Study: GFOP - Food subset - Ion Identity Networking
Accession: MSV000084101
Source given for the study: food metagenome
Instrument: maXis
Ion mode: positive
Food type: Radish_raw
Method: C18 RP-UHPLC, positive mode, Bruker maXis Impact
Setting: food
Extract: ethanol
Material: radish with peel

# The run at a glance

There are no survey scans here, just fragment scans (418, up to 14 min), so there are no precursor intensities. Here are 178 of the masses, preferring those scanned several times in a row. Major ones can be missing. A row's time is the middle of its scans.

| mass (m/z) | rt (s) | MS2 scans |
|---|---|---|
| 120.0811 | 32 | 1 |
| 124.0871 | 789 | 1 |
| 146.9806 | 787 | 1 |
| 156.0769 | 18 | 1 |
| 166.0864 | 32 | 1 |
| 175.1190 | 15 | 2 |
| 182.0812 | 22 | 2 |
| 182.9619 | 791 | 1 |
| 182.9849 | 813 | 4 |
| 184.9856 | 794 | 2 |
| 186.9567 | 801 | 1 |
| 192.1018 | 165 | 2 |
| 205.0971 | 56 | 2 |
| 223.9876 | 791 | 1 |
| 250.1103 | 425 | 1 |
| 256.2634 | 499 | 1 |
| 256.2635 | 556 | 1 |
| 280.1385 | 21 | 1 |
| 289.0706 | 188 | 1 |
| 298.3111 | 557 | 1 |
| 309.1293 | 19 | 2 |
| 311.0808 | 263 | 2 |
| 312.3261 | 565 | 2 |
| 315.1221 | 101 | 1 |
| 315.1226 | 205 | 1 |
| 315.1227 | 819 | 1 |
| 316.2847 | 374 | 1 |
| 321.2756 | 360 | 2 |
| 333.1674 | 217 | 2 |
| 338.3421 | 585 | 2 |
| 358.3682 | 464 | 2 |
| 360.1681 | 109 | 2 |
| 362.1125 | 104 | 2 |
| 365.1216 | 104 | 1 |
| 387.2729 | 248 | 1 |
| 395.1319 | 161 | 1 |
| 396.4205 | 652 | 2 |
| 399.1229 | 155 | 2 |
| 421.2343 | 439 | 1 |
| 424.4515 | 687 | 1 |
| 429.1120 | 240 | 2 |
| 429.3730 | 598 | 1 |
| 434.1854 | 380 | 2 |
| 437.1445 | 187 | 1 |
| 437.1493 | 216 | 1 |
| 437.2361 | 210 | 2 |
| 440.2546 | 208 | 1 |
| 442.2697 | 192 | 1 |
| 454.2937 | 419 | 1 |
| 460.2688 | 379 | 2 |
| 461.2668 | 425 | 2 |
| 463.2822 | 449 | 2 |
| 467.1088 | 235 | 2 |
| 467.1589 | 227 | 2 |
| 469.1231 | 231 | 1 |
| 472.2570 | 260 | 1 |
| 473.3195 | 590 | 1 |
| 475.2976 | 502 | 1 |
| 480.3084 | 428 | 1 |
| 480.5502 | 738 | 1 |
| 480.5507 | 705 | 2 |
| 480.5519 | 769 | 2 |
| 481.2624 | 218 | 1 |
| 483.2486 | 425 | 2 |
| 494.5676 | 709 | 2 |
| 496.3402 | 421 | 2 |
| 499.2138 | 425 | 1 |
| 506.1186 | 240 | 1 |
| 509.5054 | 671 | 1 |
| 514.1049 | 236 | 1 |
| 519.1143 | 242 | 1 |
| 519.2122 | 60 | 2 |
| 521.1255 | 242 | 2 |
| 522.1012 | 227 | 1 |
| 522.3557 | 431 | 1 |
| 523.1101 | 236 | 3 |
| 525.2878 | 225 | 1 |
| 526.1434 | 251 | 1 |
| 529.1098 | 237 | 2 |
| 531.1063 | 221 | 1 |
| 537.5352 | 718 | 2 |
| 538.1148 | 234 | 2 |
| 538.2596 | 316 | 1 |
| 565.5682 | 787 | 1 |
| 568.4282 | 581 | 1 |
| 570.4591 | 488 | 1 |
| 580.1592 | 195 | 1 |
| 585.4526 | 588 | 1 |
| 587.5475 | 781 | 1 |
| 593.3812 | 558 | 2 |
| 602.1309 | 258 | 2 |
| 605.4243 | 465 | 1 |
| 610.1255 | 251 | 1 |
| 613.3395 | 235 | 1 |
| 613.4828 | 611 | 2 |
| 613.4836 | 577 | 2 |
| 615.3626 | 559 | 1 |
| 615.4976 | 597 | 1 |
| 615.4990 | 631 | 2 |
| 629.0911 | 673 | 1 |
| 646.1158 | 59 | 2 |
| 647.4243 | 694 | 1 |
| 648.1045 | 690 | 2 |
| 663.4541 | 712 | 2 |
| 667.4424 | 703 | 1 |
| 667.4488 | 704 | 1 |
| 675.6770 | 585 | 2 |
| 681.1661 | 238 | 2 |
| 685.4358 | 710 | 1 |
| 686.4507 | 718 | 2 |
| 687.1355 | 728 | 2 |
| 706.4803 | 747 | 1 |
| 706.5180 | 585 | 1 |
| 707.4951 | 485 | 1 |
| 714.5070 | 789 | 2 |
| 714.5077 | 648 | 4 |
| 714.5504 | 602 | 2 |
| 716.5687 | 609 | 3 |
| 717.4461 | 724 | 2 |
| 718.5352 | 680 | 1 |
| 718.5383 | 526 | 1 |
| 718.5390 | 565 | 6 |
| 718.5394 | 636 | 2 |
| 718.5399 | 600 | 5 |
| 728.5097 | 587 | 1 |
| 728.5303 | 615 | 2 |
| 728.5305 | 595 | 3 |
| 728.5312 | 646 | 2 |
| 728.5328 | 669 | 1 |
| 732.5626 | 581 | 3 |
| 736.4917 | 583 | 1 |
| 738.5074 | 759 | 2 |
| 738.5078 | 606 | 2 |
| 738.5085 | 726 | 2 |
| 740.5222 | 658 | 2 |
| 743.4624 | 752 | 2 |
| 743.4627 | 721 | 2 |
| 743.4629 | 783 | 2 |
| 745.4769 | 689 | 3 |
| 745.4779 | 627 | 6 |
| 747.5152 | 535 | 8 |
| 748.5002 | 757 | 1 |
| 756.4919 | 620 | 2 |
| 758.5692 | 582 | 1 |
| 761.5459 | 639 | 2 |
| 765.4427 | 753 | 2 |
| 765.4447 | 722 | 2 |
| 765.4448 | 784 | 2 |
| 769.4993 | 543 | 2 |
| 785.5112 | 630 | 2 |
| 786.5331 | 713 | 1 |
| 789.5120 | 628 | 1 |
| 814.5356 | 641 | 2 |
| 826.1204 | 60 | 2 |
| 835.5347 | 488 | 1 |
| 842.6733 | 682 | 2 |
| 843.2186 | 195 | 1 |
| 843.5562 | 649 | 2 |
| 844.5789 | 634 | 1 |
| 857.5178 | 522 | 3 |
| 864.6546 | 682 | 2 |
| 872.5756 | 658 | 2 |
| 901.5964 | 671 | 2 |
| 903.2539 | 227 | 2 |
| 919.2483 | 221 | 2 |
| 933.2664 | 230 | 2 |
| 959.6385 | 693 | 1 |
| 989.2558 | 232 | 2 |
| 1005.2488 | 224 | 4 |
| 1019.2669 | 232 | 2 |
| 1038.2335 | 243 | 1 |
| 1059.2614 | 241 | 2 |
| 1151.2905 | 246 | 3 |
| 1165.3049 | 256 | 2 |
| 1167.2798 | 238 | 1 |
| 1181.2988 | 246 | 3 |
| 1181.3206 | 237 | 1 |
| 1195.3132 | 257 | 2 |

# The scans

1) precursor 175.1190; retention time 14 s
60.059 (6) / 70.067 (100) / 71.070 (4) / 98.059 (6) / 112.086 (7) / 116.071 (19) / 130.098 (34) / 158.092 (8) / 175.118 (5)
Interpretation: Level 2: Arginine | C6H14N4O2 | [M+H]+ | OC(=O)C(N)CCCNC(=N)N. Compound class: Organic acids and derivatives > Carboxylic acids and derivatives.
Peaks:
- 116.071 C5H10NO2+ (*CCCC(N)C(=O)O)
- 130.098 C5H12N3O+ loss of CH3NO
- 158.092 C6H12N3O2+ loss of NH3
- 175.118 C6H15N4O2+ precursor

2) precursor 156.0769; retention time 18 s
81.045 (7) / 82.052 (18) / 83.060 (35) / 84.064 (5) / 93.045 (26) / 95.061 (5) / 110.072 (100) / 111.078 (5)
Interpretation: Level 2: histidine | C6H9N3O2 | [M+H]+ | NC(Cc1cnc[nH]1)C(=O)O.
Peaks:
- 81.045 C4H5N2+ (*Cc1cnc[nH]1)
- 83.060 C4H7N2+ (*Cc1cnc[nH]1)
- 93.045 C5H5N2+ loss of CH5NO2
- 95.061 C5H7N2+ loss of CH3NO2
- 110.072 C5H8N3+ histidine immonium

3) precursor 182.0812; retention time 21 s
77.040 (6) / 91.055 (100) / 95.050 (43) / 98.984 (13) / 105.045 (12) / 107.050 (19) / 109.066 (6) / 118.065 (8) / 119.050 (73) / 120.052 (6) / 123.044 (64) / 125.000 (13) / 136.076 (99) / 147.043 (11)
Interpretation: Tyrosine, C9H11NO3, [M+H]+, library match (level 2). SMILES NC(Cc1ccc(O)cc1)C(=O)O. Compound class: Organic acids and derivatives / Carboxylic acids and derivatives.
Peaks:
- 91.055 C7H7+ benzyl/tropylium
- 95.050 C6H7O+ (*c1ccc(O)cc1)
- 107.050 C7H7O+ hydroxybenzyl
- 109.066 C7H9O+ (*Cc1ccc(O)cc1)
- 118.065 C8H8N+ loss of CH2O2 + H2O
- 119.050 C8H7O+ loss of CH5NO2
- 123.044 C7H7O2+ loss of C2H5NO
- 136.076 C8H10NO+ tyrosine immonium

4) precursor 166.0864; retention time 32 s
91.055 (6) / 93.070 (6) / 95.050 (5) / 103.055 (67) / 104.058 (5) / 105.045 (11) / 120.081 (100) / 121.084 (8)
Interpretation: Level 2: Phenylalanine | C9H11NO2 | [M+H]+ | NC(Cc1ccccc1)C(=O)O.
Peaks:
- 91.055 C7H7+ benzyl/tropylium
- 93.070 C7H9+ (*Cc1ccccc1)
- 95.050 C6H7O+ loss of C3H5NO
- 103.055 C8H7+ loss of CH5NO2
- 120.081 C8H10N+ phenylalanine immonium

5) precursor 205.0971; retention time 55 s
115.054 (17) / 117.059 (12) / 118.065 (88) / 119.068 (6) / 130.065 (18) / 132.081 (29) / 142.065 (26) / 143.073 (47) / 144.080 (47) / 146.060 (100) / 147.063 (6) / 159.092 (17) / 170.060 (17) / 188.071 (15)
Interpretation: [M+H]+, C11H12N2O2, c1ccc2c(CC(N)C(=O)O)c[nH]c2c1, Tryptophan [level 2]. Compound class: Organoheterocyclic compounds > Indoles and derivatives.
Peaks:
- 115.054 C9H7+ loss of C2H6N2O2
- 118.065 C8H8N+ (*c1c[nH]c2ccccc12)
- 130.065 C9H8N+ indolylmethyl (quinolinium)
- 132.081 C9H10N+ (*Cc1c[nH]c2ccccc12)
- 142.065 C10H8N+ loss of CH5NO2
- 143.073 C10H9N+•
- 144.080 C10H10N+ loss of CH3NO2
- 146.060 C9H8NO+ loss of C2H5NO
- 159.092 C10H11N2+ tryptophan immonium
- 170.060 C11H8NO+ loss of H2O + NH3
- 188.071 C11H10NO2+ loss of NH3

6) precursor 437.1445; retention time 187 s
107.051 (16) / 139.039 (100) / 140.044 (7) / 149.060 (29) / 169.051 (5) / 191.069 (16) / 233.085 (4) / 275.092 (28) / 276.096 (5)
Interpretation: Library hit: c1c(OC2OC(CO)C(O)C(O)C2O)cc2c(c1O)CC(O)C(c1ccc(O)cc1)O2; C21H24O10; [M+H]+. A positional isomer or stereoisomer could give the same spectrum. (Flavonoids).
Peaks:
- 139.039 C7H7O3+
- 149.060 C9H9O2+
- 275.092 C15H15O5+ loss of C6H10O5

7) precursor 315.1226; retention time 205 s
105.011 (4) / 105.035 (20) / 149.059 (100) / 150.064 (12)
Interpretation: Likely Diethylene glycol dibenzoate, O=C(OCCOCCOC(=O)c1ccccc1)c1ccccc1 or a close isomer (C18H18O5, [M+H]+).
Candidates for C18H18O5 [M+H]+, with the chance of each:
- Diethylene glycol dibenzoate, O=C(OCCOCCOC(=O)c1ccccc1)c1ccccc1: 0.42
- none of these: 0.58
Peaks:
- 149.059 C9H9O2+ loss of C9H10O3

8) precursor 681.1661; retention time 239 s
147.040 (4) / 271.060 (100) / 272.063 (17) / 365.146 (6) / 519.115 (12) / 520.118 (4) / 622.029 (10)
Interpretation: Tentatively Pelargonidin 3-(6''-malonylglucoside)-5-glucoside, O=C(O)CC(=O)OCC1OC(Oc2cc3c(OC4OC(CO)C(O)C(O)C4O)cc(O)cc3[o+]c2-c2ccc(O)cc2)C(O)C(O)C1O or a related isomer (C30H33O18, [M]+).
Peaks:
- 271.060 C15H11O5+
- 365.146 C15H25O10+
- 519.115 C24H23O13+ loss of C6H10O5

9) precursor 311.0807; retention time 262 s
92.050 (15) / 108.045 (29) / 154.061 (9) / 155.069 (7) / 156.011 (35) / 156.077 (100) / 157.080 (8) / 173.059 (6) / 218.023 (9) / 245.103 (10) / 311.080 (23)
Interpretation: [M+H]+ of C12H14N4O4S, probably Sulfadimethoxine, COc1cc(NS(=O)(=O)c2ccc(N)cc2)nc(OC)n1. Class: Benzene and substituted derivatives.
Candidates for C12H14N4O4S [M+H]+, with the chance of each:
- Sulfadimethoxine, COc1cc(NS(=O)(=O)c2ccc(N)cc2)nc(OC)n1: 0.79
- sulphamoprine, COc1cc(OC)nc(NS(=O)(=O)c2ccc(N)cc2)n1: 0.09
- Sulfadoxine, COc1ncnc(NS(=O)(=O)c2ccc(N)cc2)c1OC: 0.05
- none of these: 0.07
Peaks:
- 92.050 C6H6N+ (*c1ccc(N)cc1)
- 108.045 C6H6NO+
- 154.061 C6H8N3O2+ (*Nc1cc(OC)nc(OC)n1)
- 156.011 C6H6NO2S+ (*S(=O)(=O)c1ccc(N)cc1)
- 156.077 C6H10N3O2+ (*Nc1cc(OC)nc(OC)n1)
- 218.023 C6H8N3O4S+ (*S(=O)(=O)Nc1cc(OC)nc(OC)n1)
- 245.103 C12H13N4O2+ loss of H2O2S
- 311.080 C12H15N4O4S+ precursor

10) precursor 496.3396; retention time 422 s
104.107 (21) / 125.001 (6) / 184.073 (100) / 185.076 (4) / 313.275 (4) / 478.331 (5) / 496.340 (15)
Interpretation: [M+H]+ of LPC 16:0, C24H50NO7P (rule-based lipid annotation).
Peaks:
- 104.107 C5H14NO+
- 184.073 C5H15NO4P+
- 313.275 C19H37O3+ loss of C5H14NO4P
- 478.331 C24H49NO6P+ loss of H2O
- 496.340 C24H51NO7P+ precursor

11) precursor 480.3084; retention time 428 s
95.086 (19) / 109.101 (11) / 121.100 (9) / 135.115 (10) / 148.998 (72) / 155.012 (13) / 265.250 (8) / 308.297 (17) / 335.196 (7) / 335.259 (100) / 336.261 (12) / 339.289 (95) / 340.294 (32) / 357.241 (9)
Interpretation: LPE 18:1, C23H46NO7P, [M+H]+; lysophosphatidylethanolamine by its class-specific fragments. Double-bond position and branching are not determined.
Peaks:
- 95.086 C7H11+
- 109.101 C8H13+
- 335.259 C21H35O3+
- 339.289 C21H39O3+ loss of C2H8NO4P
- 357.241 C16H38O6P+ loss of C7H9NO

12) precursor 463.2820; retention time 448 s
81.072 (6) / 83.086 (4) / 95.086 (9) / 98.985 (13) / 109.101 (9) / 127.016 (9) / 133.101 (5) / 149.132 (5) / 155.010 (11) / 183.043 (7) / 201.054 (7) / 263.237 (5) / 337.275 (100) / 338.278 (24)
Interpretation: Tentatively CCCCCC=CCC=CCCCCCCCC(=O)OCC(O)COP(=O)(O)OCC or a related isomer (C23H43O7P, [M+H]+). Class: Glycerophospholipids.
Candidates for C23H43O7P [M+H]+, with the chance of each:
- CCCCCC=CCC=CCCCCCCCC(=O)OCC(O)COP(=O)(O)OCC: 0.41
- CCCCCC=CCC=CCCCCCCCC(=O)OC(CO)COP(=O)(O)OCC (in silico): 0.05
- none of these: 0.54
Peaks:
- 83.086 C6H11+
- 95.086 C7H11+
- 98.985 H4O4P+
- 109.101 C8H13+
- 127.016 C2H8O4P+
- 133.101 C10H13+
- 149.132 C11H17+
- 155.010 C3H8O5P+
- 183.043 C5H12O5P+
- 263.237 C18H31O+
- 337.275 C21H37O3+ loss of C2H7O4P

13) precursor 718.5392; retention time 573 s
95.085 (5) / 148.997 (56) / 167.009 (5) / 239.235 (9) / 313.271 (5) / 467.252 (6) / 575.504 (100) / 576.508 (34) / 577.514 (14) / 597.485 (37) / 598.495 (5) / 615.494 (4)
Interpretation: Tentatively 1-palmitoyl-2-linoleoyl-glycero-3-phosphoethanol, CCCCCC=CCC=CCCCCCCCC(=O)OC(COC(=O)CCCCCCCCCCCCCCC)COP(=O)(O)OCC or a related isomer (C39H73O8P, [M+NH4]+).
Peaks:
- 95.085 C7H11+
- 575.504 C37H67O4+
- 597.485 C32H70O7P+ loss of C7H7NO
- 598.495 C35H69NO4P+ loss of C4H8O4

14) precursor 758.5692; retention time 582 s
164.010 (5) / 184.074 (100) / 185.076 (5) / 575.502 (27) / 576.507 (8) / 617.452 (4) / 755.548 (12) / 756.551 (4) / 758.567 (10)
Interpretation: PC 34:2, C42H80NO8P, [M+H]+; phosphatidylcholine by its class-specific fragments.
Peaks:
- 184.074 C5H15NO4P+
- 575.502 C37H67O4+ loss of C5H14NO4P
- 758.567 C42H81NO8P+ precursor

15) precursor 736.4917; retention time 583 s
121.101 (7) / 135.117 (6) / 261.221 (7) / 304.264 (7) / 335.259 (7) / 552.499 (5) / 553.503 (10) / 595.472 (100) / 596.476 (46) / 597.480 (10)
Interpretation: Level 3: PE 36:6 | C41H70NO8P | [M+H]+.
Peaks:
- 121.101 C9H13+
- 135.117 C10H15+
- 261.221 C18H29O+
- 304.264 C20H34NO+
- 335.259 C21H35O3+
- 552.499 C34H66NO4+ loss of C7H5O4P
- 595.472 C39H63O4+ loss of C2H8NO4P

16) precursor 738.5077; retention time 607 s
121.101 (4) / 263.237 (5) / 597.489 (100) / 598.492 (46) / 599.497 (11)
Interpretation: phosphatidylethanolamine; PE 36:5; C41H72NO8P; [M+H]+.
Peaks:
- 121.101 C9H13+
- 263.237 C18H31O+
- 597.489 C39H65O4+ loss of C2H8NO4P

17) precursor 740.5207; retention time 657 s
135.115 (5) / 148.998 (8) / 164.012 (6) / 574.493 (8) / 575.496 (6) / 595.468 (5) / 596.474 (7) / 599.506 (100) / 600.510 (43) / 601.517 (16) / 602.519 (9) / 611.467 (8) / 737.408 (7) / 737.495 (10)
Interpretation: phosphatidylethanolamine; PE 36:4; C41H74NO8P; [M+H]+.
Peaks:
- 599.506 C39H67O4+ loss of C2H8NO4P

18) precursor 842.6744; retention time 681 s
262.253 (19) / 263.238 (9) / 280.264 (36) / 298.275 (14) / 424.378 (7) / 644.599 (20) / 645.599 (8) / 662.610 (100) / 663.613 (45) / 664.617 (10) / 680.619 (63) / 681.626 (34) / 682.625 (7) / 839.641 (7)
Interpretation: A weak lead: HexCer 42:2;O4, C48H91NO10, [M+H]+.
Peaks:
- 262.253 C18H32N+
- 263.238 C18H31O+
- 280.264 C18H34NO+
- 298.275 C18H36NO2+
- 424.378 C26H50NO3+
- 644.599 C42H78NO3+ loss of C6H14O7
- 662.610 C42H80NO4+ loss of C6H12O6
- 680.619 C42H82NO5+ loss of C6H10O5

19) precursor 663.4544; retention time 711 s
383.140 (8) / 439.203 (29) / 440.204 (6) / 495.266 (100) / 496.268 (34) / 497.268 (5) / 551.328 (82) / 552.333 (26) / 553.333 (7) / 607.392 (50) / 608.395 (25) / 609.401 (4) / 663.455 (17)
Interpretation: [M+H]+ of Tris(2,4-di-tert-butylphenyl)phosphate (C42H63O4P); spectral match. CC(C)(C)c1ccc(OP(=O)(Oc2ccc(C(C)(C)C)cc2C(C)(C)C)Oc2ccc(C(C)(C)C)cc2C(C)(C)C)c(C(C)(C)C)c1.
Peaks:
- 383.140 C22H24O4P+
- 439.203 C26H32O4P+
- 495.266 C30H40O4P+ loss of C12H24
- 551.328 C34H48O4P+ loss of C8H16
- 607.392 C38H56O4P+ loss of C4H8
- 663.455 C42H64O4P+ precursor

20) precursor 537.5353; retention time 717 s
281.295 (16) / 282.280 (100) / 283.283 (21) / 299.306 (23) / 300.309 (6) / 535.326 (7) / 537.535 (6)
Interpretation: Tentatively N-[2-(hexadecanoylamino)ethyl]hexadecanamide, CCCCCCCCCCCCCCCC(=O)NCCNC(=O)CCCCCCCCCCCCCCC or a related isomer (C34H68N2O2, [M+H]+).
Peaks:
- 281.295 C18H37N2+
- 282.280 C18H36NO+
- 299.306 C18H39N2O+
- 537.535 C34H69N2O2+ precursor

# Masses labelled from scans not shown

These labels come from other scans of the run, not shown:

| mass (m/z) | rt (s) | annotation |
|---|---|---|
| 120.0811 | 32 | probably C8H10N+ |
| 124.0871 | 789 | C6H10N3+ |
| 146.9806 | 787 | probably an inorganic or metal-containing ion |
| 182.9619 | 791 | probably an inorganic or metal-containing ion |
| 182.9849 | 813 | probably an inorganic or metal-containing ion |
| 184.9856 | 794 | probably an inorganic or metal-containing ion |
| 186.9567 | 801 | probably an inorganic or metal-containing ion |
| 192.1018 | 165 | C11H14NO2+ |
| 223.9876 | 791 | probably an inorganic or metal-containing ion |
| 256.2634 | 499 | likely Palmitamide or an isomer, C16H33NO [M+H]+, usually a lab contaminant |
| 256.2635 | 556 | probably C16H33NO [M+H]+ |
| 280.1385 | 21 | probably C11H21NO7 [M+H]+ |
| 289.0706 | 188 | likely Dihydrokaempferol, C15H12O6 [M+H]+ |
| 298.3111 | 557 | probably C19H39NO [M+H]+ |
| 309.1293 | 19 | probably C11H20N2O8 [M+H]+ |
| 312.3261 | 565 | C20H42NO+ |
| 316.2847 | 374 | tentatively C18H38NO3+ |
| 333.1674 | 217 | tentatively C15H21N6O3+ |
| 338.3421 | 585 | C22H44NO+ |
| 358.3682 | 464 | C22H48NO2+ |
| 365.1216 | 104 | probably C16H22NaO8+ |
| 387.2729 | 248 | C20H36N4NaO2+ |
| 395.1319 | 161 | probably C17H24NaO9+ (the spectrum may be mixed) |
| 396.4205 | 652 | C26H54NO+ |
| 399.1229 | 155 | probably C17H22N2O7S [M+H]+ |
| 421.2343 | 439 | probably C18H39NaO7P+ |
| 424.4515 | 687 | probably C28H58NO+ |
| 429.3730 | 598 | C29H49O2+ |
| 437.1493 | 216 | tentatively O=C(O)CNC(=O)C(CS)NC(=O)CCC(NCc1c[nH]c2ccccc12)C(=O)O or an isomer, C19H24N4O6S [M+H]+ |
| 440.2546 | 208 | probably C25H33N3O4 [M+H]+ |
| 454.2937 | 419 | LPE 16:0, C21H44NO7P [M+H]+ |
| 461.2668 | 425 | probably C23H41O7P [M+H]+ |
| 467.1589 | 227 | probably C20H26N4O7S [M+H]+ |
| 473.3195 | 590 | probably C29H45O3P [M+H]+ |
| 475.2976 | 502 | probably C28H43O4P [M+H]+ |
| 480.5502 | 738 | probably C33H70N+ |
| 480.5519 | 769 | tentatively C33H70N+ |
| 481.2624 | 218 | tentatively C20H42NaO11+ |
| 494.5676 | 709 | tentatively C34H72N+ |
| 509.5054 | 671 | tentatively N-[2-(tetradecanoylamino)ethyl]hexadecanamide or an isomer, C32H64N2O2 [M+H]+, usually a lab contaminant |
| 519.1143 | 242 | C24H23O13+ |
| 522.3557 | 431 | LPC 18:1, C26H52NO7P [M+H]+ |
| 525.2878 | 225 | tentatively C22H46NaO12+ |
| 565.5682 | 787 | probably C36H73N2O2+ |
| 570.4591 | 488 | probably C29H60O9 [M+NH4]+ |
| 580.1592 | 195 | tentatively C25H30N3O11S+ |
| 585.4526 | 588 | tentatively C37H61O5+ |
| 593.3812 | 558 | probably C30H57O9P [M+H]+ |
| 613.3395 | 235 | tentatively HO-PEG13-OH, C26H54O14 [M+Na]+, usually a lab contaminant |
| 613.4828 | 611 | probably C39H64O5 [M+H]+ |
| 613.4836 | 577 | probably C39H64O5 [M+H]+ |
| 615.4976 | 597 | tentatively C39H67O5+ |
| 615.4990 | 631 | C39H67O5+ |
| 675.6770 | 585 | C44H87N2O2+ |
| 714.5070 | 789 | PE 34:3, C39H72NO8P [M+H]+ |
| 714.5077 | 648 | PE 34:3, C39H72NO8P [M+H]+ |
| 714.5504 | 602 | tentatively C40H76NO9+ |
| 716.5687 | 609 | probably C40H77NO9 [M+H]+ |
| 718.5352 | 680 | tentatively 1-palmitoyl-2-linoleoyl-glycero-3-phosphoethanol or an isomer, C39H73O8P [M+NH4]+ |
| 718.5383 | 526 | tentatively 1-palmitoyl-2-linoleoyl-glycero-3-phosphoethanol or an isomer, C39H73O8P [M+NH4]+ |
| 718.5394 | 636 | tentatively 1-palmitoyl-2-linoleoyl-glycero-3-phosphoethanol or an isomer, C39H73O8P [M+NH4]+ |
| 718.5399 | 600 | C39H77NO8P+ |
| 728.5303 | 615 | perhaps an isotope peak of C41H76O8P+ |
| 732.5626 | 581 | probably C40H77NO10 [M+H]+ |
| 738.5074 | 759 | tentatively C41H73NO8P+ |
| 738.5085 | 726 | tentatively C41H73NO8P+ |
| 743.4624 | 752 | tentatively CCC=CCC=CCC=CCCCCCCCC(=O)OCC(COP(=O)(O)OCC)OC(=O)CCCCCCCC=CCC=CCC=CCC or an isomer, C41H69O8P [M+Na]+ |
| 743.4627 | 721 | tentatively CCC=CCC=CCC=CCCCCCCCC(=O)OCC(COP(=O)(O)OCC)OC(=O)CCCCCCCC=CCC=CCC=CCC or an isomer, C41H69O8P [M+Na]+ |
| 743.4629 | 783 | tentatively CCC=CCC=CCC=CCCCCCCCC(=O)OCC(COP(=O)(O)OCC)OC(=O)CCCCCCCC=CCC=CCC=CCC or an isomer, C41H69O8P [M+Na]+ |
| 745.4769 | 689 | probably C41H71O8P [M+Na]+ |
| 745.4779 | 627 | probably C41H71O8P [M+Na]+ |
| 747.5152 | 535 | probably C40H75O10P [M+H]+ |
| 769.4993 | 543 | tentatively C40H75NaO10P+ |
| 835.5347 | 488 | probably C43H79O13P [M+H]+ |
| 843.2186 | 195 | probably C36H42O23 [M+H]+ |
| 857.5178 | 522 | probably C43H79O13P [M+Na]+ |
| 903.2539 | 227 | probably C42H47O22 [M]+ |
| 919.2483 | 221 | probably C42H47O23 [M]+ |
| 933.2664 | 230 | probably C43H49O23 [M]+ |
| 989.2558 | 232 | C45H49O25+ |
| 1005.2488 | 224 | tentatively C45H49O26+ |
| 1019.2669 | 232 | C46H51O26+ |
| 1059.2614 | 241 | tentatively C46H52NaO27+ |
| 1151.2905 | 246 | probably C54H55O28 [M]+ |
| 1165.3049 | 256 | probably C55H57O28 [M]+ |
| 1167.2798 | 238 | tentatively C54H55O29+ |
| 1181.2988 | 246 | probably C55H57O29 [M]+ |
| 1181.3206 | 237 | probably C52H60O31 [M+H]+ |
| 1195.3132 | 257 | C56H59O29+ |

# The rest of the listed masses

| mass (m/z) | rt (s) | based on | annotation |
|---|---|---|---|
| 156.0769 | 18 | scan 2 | putatively histidine, C6H9N3O2 [M+H]+ |
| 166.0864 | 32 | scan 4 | putatively Phenylalanine, C9H11NO2 [M+H]+ |
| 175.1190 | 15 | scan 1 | putatively Arginine, C6H14N4O2 [M+H]+ |
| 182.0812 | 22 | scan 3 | putatively Tyrosine, C9H11NO3 [M+H]+ |
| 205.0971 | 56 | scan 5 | putatively Tryptophan, C11H12N2O2 [M+H]+ |
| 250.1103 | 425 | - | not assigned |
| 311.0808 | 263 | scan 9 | likely Sulfadimethoxine, C12H14N4O4S [M+H]+, often an added standard |
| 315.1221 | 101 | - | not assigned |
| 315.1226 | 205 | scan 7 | likely Diethylene glycol dibenzoate or an isomer, C18H18O5 [M+H]+, usually a lab contaminant |
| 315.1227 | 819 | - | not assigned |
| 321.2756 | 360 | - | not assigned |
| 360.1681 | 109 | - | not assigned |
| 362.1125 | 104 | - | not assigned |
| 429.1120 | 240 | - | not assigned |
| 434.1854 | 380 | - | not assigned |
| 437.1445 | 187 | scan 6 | putatively OCC1OC(Oc2cc(O)c3c(c2)OC(c2ccc(O)cc2)C(O)C3)C(O)C(O)C1O or an isomer, C21H24O10 [M+H]+ |
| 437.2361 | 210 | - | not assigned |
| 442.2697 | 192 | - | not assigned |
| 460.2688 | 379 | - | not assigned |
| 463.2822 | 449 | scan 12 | tentatively CCCCCC=CCC=CCCCCCCCC(=O)OCC(O)COP(=O)(O)OCC or an isomer, C23H43O7P [M+H]+ |
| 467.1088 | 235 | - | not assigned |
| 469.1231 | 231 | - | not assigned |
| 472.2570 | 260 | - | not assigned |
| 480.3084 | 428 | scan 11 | LPE 18:1, C23H46NO7P [M+H]+ |
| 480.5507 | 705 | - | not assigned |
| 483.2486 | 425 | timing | probably [M+Na]+ of the molecule that gives 461.2668 (C23H41O7P) |
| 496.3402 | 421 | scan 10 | LPC 16:0, C24H50NO7P [M+H]+ |
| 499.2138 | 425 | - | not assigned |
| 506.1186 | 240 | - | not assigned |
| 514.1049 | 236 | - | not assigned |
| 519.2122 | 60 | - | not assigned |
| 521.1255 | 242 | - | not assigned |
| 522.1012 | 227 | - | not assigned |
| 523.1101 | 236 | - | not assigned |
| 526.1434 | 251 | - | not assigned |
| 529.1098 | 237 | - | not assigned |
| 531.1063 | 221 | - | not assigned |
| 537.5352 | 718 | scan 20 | tentatively N-[2-(hexadecanoylamino)ethyl]hexadecanamide or an isomer, C34H68N2O2 [M+H]+, usually a lab contaminant |
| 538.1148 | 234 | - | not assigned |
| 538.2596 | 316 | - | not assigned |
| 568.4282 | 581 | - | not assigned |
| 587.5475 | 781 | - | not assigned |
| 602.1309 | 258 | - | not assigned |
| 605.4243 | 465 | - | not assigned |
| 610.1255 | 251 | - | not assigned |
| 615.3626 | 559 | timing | probably [M+Na]+ of the molecule that gives 593.3812 (C30H57O9P) |
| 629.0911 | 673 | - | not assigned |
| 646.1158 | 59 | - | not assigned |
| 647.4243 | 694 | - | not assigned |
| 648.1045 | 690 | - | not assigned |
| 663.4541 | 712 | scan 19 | putatively Tris(2,4-di-tert-butylphenyl)phosphate, C42H63O4P [M+H]+, usually a lab contaminant |
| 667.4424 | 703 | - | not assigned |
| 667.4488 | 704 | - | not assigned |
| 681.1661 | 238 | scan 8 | tentatively Pelargonidin 3-(6''-malonylglucoside)-5-glucoside or an isomer, C30H33O18 [M]+ |
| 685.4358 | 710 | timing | probably [M+Na]+ of the molecule that gives 663.4541 (putatively Tris(2,4-di-tert-butylphenyl)phosphate), usually a lab contaminant |
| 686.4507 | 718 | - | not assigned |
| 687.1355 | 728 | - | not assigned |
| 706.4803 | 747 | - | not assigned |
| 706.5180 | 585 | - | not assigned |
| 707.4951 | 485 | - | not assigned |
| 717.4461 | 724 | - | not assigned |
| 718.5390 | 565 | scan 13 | tentatively 1-palmitoyl-2-linoleoyl-glycero-3-phosphoethanol or an isomer, C39H73O8P [M+NH4]+ |
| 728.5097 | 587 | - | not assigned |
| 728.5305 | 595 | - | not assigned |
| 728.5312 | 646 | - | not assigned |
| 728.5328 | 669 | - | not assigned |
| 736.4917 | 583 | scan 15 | PE 36:6, C41H70NO8P [M+H]+ |
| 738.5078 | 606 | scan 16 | PE 36:5, C41H72NO8P [M+H]+ |
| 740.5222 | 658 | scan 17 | PE 36:4, C41H74NO8P [M+H]+ |
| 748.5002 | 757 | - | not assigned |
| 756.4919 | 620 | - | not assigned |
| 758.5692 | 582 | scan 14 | PC 34:2, C42H80NO8P [M+H]+ |
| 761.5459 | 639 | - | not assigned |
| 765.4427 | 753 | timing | probably [M+2Na-H]+ of the molecule that gives 743.4624 (C41H69O8P) |
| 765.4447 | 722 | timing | probably [M+2Na-H]+ of the molecule that gives 743.4627 (C41H69O8P) |
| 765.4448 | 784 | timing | probably [M+2Na-H]+ of the molecule that gives 743.4629 (C41H69O8P) |
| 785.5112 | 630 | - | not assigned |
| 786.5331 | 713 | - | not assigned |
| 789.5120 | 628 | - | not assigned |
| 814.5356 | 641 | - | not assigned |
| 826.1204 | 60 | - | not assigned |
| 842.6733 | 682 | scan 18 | tentatively HexCer 42:2;O4, C48H91NO10 [M+H]+ |
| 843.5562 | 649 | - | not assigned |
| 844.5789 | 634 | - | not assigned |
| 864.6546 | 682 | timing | probably [M+Na]+ of the molecule that gives 842.6733 (tentatively HexCer 42:2;O4) |
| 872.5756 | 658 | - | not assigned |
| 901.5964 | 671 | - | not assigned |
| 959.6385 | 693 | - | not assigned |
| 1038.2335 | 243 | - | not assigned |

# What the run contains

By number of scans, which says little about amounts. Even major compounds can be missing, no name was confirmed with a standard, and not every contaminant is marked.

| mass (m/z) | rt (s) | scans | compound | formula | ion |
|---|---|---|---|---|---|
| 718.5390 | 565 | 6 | tentatively 1-palmitoyl-2-linoleoyl-glycero-3-phosphoethanol or an isomer | C39H73O8P | [M+NH4]+ |
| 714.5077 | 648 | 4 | PE 34:3 | C39H72NO8P | [M+H]+ |
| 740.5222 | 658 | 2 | PE 36:4 | C41H74NO8P | [M+H]+ |
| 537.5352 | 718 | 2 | tentatively N-[2-(hexadecanoylamino)ethyl]hexadecanamide or an isomer, usually a lab contaminant | C34H68N2O2 | [M+H]+ |
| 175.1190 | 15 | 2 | putatively Arginine | C6H14N4O2 | [M+H]+ |
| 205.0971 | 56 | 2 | putatively Tryptophan | C11H12N2O2 | [M+H]+ |
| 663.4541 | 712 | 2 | putatively Tris(2,4-di-tert-butylphenyl)phosphate, usually a lab contaminant | C42H63O4P | [M+H]+ |
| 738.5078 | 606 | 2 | PE 36:5 | C41H72NO8P | [M+H]+ |
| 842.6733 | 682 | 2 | tentatively HexCer 42:2;O4 | C48H91NO10 | [M+H]+ |
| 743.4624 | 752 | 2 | tentatively CCC=CCC=CCC=CCCCCCCCC(=O)OCC(COP(=O)(O)OCC)OC(=O)CCCCCCCC=CCC=CCC=CCC or an isomer | C41H69O8P | [M+Na]+ |
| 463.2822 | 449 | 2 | tentatively CCCCCC=CCC=CCCCCCCCC(=O)OCC(O)COP(=O)(O)OCC or an isomer | C23H43O7P | [M+H]+ |
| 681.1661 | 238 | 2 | tentatively Pelargonidin 3-(6''-malonylglucoside)-5-glucoside or an isomer | C30H33O18 | [M]+ |
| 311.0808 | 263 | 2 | likely Sulfadimethoxine, often an added standard | C12H14N4O4S | [M+H]+ |
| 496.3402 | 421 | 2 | LPC 16:0 | C24H50NO7P | [M+H]+ |
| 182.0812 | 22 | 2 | putatively Tyrosine | C9H11NO3 | [M+H]+ |
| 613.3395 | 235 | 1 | tentatively HO-PEG13-OH, usually a lab contaminant | C26H54O14 | [M+Na]+ |
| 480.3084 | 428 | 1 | LPE 18:1 | C23H46NO7P | [M+H]+ |
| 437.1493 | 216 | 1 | tentatively O=C(O)CNC(=O)C(CS)NC(=O)CCC(NCc1c[nH]c2ccccc12)C(=O)O or an isomer | C19H24N4O6S | [M+H]+ |
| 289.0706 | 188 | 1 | likely Dihydrokaempferol | C15H12O6 | [M+H]+ |
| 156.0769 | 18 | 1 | putatively histidine | C6H9N3O2 | [M+H]+ |
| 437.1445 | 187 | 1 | putatively OCC1OC(Oc2cc(O)c3c(c2)OC(c2ccc(O)cc2)C(O)C3)C(O)C(O)C1O or an isomer | C21H24O10 | [M+H]+ |
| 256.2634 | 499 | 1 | likely Palmitamide or an isomer, usually a lab contaminant | C16H33NO | [M+H]+ |
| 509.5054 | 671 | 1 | tentatively N-[2-(tetradecanoylamino)ethyl]hexadecanamide or an isomer, usually a lab contaminant | C32H64N2O2 | [M+H]+ |
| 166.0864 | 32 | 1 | putatively Phenylalanine | C9H11NO2 | [M+H]+ |
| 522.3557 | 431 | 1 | LPC 18:1 | C26H52NO7P | [M+H]+ |
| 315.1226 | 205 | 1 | likely Diethylene glycol dibenzoate or an isomer, usually a lab contaminant | C18H18O5 | [M+H]+ |
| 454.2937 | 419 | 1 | LPE 16:0 | C21H44NO7P | [M+H]+ |
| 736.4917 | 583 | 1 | PE 36:6 | C41H70NO8P | [M+H]+ |
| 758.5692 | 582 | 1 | PC 34:2 | C42H80NO8P | [M+H]+ |